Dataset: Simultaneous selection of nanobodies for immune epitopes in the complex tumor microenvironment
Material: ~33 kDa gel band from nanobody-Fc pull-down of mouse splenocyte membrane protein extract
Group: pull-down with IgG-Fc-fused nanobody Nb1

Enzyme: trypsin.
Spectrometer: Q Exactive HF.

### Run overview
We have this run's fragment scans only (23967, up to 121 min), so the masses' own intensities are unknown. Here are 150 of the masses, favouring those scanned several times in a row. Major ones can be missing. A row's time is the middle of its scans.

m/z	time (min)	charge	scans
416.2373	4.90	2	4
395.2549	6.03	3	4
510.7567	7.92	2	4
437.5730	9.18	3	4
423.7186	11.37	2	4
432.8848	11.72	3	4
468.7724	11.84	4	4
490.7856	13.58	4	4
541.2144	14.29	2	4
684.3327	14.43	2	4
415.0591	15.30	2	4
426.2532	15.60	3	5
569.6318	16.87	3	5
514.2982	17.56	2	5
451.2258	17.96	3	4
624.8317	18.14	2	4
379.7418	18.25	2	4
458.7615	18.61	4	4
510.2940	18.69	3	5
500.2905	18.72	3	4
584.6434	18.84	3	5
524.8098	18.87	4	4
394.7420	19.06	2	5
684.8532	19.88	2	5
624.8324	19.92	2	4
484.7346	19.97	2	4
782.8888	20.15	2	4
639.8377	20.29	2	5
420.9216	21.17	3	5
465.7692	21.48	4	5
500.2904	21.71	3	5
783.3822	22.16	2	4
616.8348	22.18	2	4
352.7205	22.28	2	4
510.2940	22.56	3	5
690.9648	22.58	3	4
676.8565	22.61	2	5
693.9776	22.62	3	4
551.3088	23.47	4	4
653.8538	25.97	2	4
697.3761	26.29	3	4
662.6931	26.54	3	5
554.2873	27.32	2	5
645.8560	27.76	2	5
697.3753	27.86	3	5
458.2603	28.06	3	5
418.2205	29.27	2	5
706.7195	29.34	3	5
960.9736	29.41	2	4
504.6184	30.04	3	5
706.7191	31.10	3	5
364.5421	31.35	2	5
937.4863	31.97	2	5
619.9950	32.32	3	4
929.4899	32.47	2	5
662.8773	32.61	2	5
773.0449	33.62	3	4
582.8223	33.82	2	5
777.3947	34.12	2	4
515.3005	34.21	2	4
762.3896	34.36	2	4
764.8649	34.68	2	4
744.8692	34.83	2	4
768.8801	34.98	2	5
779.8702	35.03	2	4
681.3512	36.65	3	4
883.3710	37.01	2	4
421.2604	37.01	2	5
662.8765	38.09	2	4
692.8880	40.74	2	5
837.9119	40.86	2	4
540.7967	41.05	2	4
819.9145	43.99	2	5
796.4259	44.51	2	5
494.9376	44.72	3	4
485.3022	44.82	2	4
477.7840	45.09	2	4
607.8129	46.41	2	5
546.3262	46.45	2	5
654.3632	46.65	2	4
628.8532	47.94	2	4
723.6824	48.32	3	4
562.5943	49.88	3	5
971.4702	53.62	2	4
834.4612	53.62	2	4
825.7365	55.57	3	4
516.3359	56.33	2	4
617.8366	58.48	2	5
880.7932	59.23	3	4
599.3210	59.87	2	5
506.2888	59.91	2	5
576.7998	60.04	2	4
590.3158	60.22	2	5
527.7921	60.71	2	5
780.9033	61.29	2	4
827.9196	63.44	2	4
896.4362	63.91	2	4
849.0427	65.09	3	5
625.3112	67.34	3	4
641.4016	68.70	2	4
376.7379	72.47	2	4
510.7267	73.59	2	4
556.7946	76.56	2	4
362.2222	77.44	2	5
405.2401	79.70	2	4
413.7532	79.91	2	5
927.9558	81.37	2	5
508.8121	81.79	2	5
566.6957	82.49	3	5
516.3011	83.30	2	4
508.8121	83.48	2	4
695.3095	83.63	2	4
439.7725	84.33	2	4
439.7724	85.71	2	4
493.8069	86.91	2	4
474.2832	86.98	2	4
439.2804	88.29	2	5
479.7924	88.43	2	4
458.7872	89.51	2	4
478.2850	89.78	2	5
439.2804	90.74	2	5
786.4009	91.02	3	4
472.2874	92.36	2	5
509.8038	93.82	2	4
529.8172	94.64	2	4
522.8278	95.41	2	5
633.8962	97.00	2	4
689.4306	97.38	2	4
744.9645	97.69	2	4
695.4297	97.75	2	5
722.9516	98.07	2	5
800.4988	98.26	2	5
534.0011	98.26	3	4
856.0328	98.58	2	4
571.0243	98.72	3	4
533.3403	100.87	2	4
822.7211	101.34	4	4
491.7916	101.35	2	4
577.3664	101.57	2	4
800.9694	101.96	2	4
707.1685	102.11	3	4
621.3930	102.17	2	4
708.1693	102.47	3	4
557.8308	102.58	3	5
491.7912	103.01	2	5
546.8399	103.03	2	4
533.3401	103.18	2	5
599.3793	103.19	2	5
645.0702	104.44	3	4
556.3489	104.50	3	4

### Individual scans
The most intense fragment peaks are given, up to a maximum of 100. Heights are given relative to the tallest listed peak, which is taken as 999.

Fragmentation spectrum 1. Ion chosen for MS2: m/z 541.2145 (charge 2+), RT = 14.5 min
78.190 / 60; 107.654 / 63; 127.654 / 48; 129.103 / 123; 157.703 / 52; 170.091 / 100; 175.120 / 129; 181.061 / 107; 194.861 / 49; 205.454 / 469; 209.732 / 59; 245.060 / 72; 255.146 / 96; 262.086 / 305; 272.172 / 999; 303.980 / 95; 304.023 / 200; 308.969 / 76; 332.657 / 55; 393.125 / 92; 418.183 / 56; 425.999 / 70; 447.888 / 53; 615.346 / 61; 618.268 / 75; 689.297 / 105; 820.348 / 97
Candidates:
- NM(+15.99)MAAC(+57.02)DPR, near certain
From: Tubulin beta-3 chain (Tubb3, Q9ERD7) (or a close relative)
Ion assignments: 175.120 y(1) | 272.172 y(2) | 618.268 y(5) | 689.297 y(6) | 820.348 y(7) | 262.086 b(2) | 393.125 b(3) | 255.146 y(2)-NH3 | 245.060 b(2)-NH3

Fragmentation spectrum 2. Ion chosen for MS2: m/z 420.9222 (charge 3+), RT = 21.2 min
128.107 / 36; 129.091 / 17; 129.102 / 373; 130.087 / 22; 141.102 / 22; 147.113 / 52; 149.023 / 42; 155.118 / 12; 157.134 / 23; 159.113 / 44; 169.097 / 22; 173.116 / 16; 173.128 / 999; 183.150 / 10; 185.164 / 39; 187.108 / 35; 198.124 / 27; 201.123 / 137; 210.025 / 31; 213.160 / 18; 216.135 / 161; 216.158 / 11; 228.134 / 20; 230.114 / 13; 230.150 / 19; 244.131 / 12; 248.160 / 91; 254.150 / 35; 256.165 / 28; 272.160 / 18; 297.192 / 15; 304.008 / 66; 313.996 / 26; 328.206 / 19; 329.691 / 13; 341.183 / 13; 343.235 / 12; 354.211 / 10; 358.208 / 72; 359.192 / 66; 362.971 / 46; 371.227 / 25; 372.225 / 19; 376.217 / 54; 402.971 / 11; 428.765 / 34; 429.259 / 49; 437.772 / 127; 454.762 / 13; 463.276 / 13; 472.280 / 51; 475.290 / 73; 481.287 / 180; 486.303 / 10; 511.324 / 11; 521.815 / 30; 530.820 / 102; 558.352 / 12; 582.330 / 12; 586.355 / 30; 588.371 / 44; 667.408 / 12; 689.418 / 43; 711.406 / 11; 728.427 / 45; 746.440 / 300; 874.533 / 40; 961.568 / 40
Candidates:
- SLVSKGTLVQTK, near certain
From: Histone H1.3 (H1-3, P43277) (or a close relative)
Ion assignments: 147.113 y(1) | 248.160 y(2) | 376.217 y(3) | 475.290 y(4) | 588.371 y(5) | 689.418 y(6) | 746.440 y(7) | 874.533 y(8) | 437.772 y(8)^2+ | 961.568 y(9) | 481.287 y(9)^2+ | 530.820 y(10)^2+ | 201.123 b(2) | 129.102 y(1)-H2O | 130.087 y(1)-NH3 | 230.150 y(2)-H2O | 358.208 y(3)-H2O | 359.192 y(3)-NH3 | 728.427 y(7)-H2O | 428.765 y(8)-H2O^2+ | 429.259 y(8)-NH3^2+ | 472.280 y(9)-H2O^2+ | 521.815 y(10)-H2O^2+ | 173.128 a(2) | 159.113 internal VS-CO | 169.097 internal VS-H2O | 185.164 internal LV-CO | 187.108 internal VS | 198.124 internal SK-H2O | 213.160 internal LV | 216.135 internal SK | 228.134 internal VQ | 230.114 internal QT | 254.150 internal GTL-H2O | 272.160 internal GTL | 371.227 internal GTLV | 372.225 internal VSKG

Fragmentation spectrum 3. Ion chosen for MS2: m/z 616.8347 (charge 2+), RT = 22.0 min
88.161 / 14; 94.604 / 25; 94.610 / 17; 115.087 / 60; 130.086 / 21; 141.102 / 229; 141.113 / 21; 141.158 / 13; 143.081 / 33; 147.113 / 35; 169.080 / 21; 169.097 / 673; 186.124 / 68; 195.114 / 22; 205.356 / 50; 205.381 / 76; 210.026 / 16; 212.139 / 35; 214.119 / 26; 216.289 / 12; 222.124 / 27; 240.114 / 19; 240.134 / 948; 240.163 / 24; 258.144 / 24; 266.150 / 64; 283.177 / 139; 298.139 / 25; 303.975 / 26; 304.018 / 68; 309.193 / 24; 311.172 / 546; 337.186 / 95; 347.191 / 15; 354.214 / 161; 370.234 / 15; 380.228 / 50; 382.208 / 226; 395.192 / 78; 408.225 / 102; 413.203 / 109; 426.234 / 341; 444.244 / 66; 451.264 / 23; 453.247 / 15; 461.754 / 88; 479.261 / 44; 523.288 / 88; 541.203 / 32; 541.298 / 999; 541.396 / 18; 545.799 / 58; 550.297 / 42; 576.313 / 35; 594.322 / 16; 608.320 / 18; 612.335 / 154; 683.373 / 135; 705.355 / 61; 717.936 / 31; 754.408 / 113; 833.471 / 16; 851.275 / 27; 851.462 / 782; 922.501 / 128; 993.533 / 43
Candidates:
- AAPAAPAAAPPAEK, near certain
From: Histone H1.2 (H1-2, P15864)
Ion assignments: 147.113 y(1) | 347.191 y(3) | 444.244 y(4) | 541.298 y(5) | 612.335 y(6) | 683.373 y(7) | 754.408 y(8) | 851.462 y(9) | 426.234 y(9)^2+ | 922.501 y(10) | 461.754 y(10)^2+ | 993.533 y(11) | 545.799 y(12)^2+ | 143.081 b(2) | 240.134 b(3) | 311.172 b(4) | 382.208 b(5) | 479.261 b(6) | 550.297 b(7) | 130.086 y(1)-NH3 | 258.144 y(2)-H2O | 523.288 y(5)-H2O | 594.322 y(6)-H2O | 222.124 b(3)-H2O | 115.087 a(2) | 212.139 a(3) | 283.177 a(4) | 354.214 a(5) | 451.264 a(6) | 608.320 prec-NH3^2+ | 141.102 internal AP-CO | 169.097 internal AP | 195.114 internal PP | 214.119 internal AAA | 266.150 internal APP | 298.139 internal PAE | 337.186 internal PAAP | 395.192 internal PPAE | 408.225 internal PAAPA

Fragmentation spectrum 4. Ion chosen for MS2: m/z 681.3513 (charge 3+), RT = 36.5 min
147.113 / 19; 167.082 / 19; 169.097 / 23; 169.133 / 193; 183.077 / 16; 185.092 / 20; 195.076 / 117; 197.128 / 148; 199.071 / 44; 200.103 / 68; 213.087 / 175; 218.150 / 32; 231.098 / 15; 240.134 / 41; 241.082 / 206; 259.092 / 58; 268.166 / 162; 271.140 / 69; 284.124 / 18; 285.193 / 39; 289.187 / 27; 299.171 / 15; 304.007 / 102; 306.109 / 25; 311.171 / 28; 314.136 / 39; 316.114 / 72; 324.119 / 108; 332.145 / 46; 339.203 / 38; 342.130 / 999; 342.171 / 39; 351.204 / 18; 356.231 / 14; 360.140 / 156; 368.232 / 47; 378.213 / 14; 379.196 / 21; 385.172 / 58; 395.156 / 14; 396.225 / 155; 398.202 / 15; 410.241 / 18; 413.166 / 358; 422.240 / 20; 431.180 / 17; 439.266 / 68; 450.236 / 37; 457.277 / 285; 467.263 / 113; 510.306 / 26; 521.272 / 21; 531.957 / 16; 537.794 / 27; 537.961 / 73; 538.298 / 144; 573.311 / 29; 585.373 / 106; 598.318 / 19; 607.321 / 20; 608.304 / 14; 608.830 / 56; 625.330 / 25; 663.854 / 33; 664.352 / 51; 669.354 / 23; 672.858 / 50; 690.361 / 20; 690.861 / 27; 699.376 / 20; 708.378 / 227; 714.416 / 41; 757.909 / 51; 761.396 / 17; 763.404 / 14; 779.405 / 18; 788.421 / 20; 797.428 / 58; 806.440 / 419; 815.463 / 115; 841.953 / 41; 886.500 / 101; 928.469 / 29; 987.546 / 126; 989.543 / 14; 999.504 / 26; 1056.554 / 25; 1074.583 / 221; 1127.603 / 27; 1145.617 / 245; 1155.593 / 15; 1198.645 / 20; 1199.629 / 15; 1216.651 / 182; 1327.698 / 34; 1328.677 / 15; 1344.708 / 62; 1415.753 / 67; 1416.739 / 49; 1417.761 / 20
Candidates:
- (+42.01)-SETAPVAQAASTATEKPAAAK, near certain
From: Histone H1.1 (H1-1, P43275)
Ion assignments: 147.113 y(1) | 218.150 y(2) | 289.187 y(3) | 457.277 y(5) | 585.373 y(6) | 714.416 y(7) | 815.463 y(8) | 886.500 y(9) | 987.546 y(10) | 1074.583 y(11) | 537.794 y(11)^2+ | 1145.617 y(12) | 573.311 y(12)^2+ | 1216.651 y(13) | 608.830 y(13)^2+ | 1344.708 y(14) | 672.858 y(14)^2+ | 1415.753 y(15) | 708.378 y(15)^2+ | 757.909 y(16)^2+ | 806.440 y(17)^2+ | 841.953 y(18)^2+ | 259.092 b(2) | 360.140 b(3) | 431.180 b(4) | 1127.603 y(12)-H2O | 1198.645 y(13)-H2O | 1199.629 y(13)-NH3 | 1327.698 y(14)-NH3 | 663.854 y(14)-H2O^2+ | 664.352 y(14)-NH3^2+ | 699.376 y(15)-H2O^2+ | 797.428 y(17)-H2O^2+ | 241.082 b(2)-H2O | 342.130 b(3)-H2O | 413.166 b(4)-H2O | 231.098 a(2) | 332.145 a(3) | 169.097 internal AP | 169.133 internal PV-CO | 197.128 internal PV | 200.103 internal AQ | 240.134 internal PAA | 268.166 internal APV | 271.140 internal AQA | 299.171 internal VAQ | 311.171 internal PAAA | 339.203 internal APVA | 368.232 internal KPAA | 396.225 internal PVAQ | 467.263 internal PVAQA | 538.298 internal PVAQAA

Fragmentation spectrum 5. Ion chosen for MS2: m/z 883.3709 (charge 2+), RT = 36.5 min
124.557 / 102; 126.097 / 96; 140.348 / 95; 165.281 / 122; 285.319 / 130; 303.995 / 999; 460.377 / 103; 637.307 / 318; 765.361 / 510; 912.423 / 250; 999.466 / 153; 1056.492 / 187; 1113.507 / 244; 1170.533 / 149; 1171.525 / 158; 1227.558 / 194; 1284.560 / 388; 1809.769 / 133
Candidates:
- FSSC(+57.02)GGGGGSFGAGGGFGSR, very likely
From: Keratin, type II cytoskeletal 1 (KRT1, P04264, Homo sapiens) (or a close relative), a common contaminant
Ion assignments: 637.307 y(7) | 765.361 y(9) | 912.423 y(10) | 999.466 y(11) | 1056.492 y(12) | 1113.507 y(13) | 1170.533 y(14) | 1227.558 y(15) | 1284.560 y(16)

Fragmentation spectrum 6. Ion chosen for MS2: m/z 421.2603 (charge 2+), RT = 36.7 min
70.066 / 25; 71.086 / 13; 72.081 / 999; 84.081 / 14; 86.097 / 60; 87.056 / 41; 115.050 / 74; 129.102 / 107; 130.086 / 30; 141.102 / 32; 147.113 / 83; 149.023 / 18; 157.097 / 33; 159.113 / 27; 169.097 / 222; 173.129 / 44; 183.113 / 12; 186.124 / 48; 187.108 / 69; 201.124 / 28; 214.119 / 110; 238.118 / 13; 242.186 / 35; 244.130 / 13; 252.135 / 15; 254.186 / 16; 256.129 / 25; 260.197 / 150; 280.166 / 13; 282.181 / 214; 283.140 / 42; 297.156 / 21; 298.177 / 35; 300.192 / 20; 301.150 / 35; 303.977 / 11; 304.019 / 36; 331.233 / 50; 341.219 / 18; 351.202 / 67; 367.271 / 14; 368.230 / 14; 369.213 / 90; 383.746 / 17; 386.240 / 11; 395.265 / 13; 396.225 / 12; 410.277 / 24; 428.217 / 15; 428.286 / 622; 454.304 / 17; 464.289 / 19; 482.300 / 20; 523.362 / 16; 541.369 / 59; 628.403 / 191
Candidates:
- GGVSLPALK, near certain
From: Histone H1.5 (H1-5, P43276)
Ion assignments: 147.113 y(1) | 260.197 y(2) | 331.233 y(3) | 428.286 y(4) | 541.369 y(5) | 628.403 y(6) | 115.050 b(2) | 214.119 b(3) | 301.150 b(4) | 129.102 y(1)-H2O | 130.086 y(1)-NH3 | 242.186 y(2)-H2O | 410.277 y(4)-H2O | 383.746 y(8)-H2O^2+ | 283.140 b(4)-H2O | 396.225 b(5)-H2O | 87.056 a(2) | 186.124 a(3) | 141.102 internal PA-CO | 157.097 internal GV | 159.113 internal VS-CO | 169.097 internal PA | 173.129 internal SL-CO | 183.113 internal SL-H2O | 187.108 internal VS | 201.124 internal SL | 244.130 internal GVS | 280.166 internal SLP-H2O | 282.181 internal LPA | 298.177 internal SLP | 300.192 internal VSL | 369.213 internal SLPA | 395.265 internal LPAL | 70.066 imm P | 72.081 imm V | 84.081 imm K-NH3 | 86.097 imm L/I

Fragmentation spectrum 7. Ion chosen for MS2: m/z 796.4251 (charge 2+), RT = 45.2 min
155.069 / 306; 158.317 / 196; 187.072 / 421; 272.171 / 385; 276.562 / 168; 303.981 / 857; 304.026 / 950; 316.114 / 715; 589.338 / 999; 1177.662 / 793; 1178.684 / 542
Candidates:
- (+42.01)-SGEVPPNINIKEPR, very likely
From: Sideroflexin-1 (Sfxn1, Q99JR1)
Ion assignments: 272.171 y(2) | 1177.662 y(10) | 589.338 y(10)^2+ | 187.072 b(2) | 316.114 b(3)

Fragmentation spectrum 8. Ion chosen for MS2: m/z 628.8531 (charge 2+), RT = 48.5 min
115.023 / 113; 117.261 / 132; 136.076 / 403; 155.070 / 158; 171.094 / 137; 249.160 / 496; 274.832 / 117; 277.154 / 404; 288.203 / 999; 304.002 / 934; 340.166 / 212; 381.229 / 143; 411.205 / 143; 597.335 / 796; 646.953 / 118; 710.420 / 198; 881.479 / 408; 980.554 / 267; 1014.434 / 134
Candidates:
- IYVGNLPPDIR, near certain
From: Serine/arginine-rich splicing factor 1 (Srsf1, Q6PDM2)
Ion assignments: 288.203 y(2) | 597.335 y(5) | 710.420 y(6) | 881.479 y(8) | 980.554 y(9) | 277.154 b(2) | 249.160 a(2) | 136.076 imm Y

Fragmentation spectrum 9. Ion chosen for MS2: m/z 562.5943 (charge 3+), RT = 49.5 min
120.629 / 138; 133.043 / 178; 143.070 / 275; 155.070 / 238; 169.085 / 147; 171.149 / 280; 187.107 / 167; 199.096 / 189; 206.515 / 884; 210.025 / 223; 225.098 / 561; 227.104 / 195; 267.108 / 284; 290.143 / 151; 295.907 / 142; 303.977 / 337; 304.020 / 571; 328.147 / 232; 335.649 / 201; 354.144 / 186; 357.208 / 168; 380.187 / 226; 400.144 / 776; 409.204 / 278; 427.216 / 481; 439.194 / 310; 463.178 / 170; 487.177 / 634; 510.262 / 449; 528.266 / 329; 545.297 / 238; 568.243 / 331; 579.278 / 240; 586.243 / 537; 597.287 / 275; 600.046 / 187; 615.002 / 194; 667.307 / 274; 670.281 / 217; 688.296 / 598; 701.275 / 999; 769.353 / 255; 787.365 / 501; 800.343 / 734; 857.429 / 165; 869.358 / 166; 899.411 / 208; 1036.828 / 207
Candidates:
- TPEVTC(+57.02)VVVDVSHED, near certain
From: IgG3 (IGHG3, A0A4E9FT70)
Ion assignments: 400.144 y(3) | 487.177 y(4) | 586.243 y(5) | 701.275 y(6) | 800.343 y(7) | 899.411 y(8) | 328.147 b(3) | 427.216 b(4) | 528.266 b(5) | 688.296 b(6) | 787.365 b(7) | 568.243 y(5)-H2O | 409.204 b(4)-H2O | 510.262 b(5)-H2O | 670.281 b(6)-H2O | 769.353 b(7)-H2O | 187.107 internal VS | 225.098 internal SH | 227.104 internal PE | 267.108 internal HE | 439.194 internal DVSH | 133.043 imm C(cam)

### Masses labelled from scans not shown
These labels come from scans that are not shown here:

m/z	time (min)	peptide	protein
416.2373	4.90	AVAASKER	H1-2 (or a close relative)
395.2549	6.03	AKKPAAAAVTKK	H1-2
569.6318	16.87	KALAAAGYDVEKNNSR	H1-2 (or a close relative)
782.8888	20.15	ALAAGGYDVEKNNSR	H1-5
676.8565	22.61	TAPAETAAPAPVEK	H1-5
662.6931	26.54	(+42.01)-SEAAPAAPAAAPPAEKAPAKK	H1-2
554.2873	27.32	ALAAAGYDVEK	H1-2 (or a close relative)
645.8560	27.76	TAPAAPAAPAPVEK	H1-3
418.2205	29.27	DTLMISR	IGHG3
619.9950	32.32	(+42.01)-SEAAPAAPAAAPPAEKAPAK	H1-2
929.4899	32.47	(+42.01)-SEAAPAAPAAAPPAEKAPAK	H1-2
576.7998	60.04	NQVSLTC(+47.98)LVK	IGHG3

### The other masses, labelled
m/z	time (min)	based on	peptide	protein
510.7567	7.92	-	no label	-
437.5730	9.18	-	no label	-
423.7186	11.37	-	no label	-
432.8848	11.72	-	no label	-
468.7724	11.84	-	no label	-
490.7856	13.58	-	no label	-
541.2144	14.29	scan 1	NM(+15.99)MAAC(+57.02)DPR	Tubb3 (or a close relative)
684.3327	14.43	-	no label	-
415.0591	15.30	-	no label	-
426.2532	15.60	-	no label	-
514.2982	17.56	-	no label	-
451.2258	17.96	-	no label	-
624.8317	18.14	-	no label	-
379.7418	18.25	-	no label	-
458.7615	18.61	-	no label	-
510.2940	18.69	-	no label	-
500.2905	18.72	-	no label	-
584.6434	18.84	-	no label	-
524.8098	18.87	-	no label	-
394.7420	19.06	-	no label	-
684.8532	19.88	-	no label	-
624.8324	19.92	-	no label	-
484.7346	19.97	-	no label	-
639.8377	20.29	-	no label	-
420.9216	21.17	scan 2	SLVSKGTLVQTK	H1-3 (or a close relative)
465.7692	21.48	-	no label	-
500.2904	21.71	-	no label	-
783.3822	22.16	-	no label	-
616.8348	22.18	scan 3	AAPAAPAAAPPAEK	H1-2
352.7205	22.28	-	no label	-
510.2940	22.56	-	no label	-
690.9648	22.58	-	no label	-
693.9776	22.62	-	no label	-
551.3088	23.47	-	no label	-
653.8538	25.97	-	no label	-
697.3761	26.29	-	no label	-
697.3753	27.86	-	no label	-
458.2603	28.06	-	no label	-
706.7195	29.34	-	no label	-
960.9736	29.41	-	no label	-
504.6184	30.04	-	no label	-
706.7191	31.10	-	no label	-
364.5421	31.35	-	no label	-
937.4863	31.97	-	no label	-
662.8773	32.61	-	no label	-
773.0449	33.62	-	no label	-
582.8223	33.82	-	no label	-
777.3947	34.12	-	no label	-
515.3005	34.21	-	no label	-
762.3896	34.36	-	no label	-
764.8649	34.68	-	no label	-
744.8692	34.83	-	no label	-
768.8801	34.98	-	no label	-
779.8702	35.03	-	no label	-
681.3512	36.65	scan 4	(+42.01)-SETAPVAQAASTATEKPAAAK	H1-1
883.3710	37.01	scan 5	FSSC(+57.02)GGGGGSFGAGGGFGSR	KRT1 of Homo sapiens (or a close relative), a contaminant
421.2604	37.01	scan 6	GGVSLPALK	H1-5
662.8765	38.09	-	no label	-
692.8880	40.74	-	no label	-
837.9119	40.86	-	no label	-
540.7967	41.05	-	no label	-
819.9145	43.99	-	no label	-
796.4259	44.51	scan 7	(+42.01)-SGEVPPNINIKEPR	Sfxn1
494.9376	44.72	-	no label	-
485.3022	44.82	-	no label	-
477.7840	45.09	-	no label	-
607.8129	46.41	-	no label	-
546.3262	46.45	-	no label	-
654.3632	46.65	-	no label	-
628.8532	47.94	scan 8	IYVGNLPPDIR	Srsf1
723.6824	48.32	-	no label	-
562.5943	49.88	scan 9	TPEVTC(+57.02)VVVDVSHED	IGHG3
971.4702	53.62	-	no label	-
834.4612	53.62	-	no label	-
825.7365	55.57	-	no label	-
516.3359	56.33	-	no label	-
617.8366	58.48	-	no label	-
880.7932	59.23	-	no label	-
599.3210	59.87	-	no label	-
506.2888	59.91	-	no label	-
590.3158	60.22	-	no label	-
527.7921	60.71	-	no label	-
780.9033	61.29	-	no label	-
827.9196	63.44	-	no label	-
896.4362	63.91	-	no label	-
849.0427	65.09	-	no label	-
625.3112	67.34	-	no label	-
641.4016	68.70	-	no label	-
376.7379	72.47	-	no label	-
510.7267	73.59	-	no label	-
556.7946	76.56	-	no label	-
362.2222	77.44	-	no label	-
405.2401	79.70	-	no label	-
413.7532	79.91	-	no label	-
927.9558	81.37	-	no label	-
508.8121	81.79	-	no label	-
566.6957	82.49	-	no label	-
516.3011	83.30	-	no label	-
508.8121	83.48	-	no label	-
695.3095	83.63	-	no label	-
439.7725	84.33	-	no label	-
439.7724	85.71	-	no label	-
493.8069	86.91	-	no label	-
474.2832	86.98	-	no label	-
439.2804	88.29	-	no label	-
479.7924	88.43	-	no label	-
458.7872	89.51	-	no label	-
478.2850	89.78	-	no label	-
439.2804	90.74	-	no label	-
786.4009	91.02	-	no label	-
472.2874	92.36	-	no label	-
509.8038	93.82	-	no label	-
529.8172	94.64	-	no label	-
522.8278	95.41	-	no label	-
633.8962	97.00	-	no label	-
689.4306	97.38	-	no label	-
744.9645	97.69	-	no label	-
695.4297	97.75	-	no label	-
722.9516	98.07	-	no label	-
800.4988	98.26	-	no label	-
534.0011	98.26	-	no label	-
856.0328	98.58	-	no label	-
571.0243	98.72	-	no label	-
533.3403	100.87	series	likely a PEG-type polymer or detergent, in a series 44.026 Da apart in neutral mass	-
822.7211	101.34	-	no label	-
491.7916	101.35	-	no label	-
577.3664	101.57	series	likely a PEG-type polymer or detergent, in a series 44.026 Da apart in neutral mass	-
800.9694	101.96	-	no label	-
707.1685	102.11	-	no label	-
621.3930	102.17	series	likely a PEG-type polymer or detergent, in a series 44.026 Da apart in neutral mass	-
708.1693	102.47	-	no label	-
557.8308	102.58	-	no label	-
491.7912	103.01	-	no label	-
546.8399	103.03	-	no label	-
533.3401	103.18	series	likely a PEG-type polymer or detergent, in a series 44.026 Da apart in neutral mass	-
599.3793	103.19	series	likely a PEG-type polymer or detergent, in a series 44.026 Da apart in neutral mass	-
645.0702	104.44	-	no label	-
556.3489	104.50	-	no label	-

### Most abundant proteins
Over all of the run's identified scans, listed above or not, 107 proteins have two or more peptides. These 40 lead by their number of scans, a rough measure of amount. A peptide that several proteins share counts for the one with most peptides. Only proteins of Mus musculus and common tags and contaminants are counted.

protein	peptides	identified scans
Histone H1.2 (H1-2, P15864)	46	180
IgG3 (IGHG3, A0A4E9FT70)	14	79
Histone H1.5 (H1-5, P43276)	24	68
Histone H1.4 (H1-4, P43274)	13	68
Histone H1.3 (H1-3, P43277)	17	58
Actin, cytoplasmic 2 (Actg1, P63260)	17	40
Keratin, type II cytoskeletal 2 epidermal (KRT2, P35908, Homo sapiens), a common contaminant	22	31
Keratin, type I cytoskeletal 10 (KRT10, P13645, Homo sapiens), a common contaminant	17	30
Prohibitin-2 (Phb2, O35129)	15	27
Keratin, type II cytoskeletal 1 (KRT1, P04264, Homo sapiens), a common contaminant	12	25
Histone H1.1 (H1-1, P43275)	9	25
Small ribosomal subunit protein uS3 (Rps3, P62908)	10	16
Sideroflexin-1 (Sfxn1, Q99JR1)	5	13
Trypsin (P00761, Sus scrofa), a common contaminant	2	13
Histone H2B type 1-F/J/L (H2bc7, P10853) (or a close relative)	8	12
Isoform 2 of Tropomyosin alpha-3 chain (Tpm3, P21107-2) (or a close relative)	9	10
Immunoglobulin G-binding protein G (spg, P06654, Streptococcus sp.), a common contaminant	7	10
Heterogeneous nuclear ribonucleoprotein K (Hnrnpk, P61979)	8	9
ATP synthase F(1) complex catalytic subunit beta, mitochondrial (Atp5f1b, P56480)	7	9
Heterochromatin protein 1-binding protein 3 (Hp1bp3, Q3TEA8)	7	9
Large ribosomal subunit protein uL10 (Rplp0, P14869)	6	9
ATP synthase F(1) complex subunit alpha, mitochondrial (Atp5f1a, Q03265)	7	8
Glyceraldehyde-3-phosphate dehydrogenase (Gapdh, P16858)	6	8
Non-selective voltage-gated ion channel VDAC1 (Vdac1, Q60932)	4	8
CYFIP-related Rac1 interactor B (Cyrib, Q921M7)	3	8
Probable ATP-dependent RNA helicase DDX5 (Ddx5, Q61656)	6	7
DnaJ homolog subfamily C member 9 (Dnajc9, Q91WN1)	5	7
Keratin, type I cytoskeletal 9 (KRT9, P35527, Homo sapiens), a common contaminant	5	6
Tubulin beta-3 chain (Tubb3, Q9ERD7) (or a close relative)	4	6
Histone H4 (H4c1, P62806)	4	6
Large ribosomal subunit protein eL6 (Rpl6, P47911)	4	6
Non-selective voltage-gated ion channel VDAC2 (Vdac2, Q60930)	4	6
Serine/arginine-rich splicing factor 1 (Srsf1, Q6PDM2)	3	6
Guanine nucleotide-binding protein G(I)/G(S)/G(T) subunit beta-1 (Gnb1, P62874)	5	5
Pyrin and HIN domain-containing protein 1 (Pyhin1, Q8BV49)	5	5
Annexin A2 (Anxa2, P07356)	4	5
Histone H2A type 1-B (H2ac4, C0HKE1) (or a close relative)	3	5
Nucleolar protein 58 (Nop58, Q6DFW4)	3	5
Spliceosome RNA helicase Ddx39b (Ddx39b, Q9Z1N5)	4	4
Large ribosomal subunit protein uL30 (Rpl7, P14148)	4	4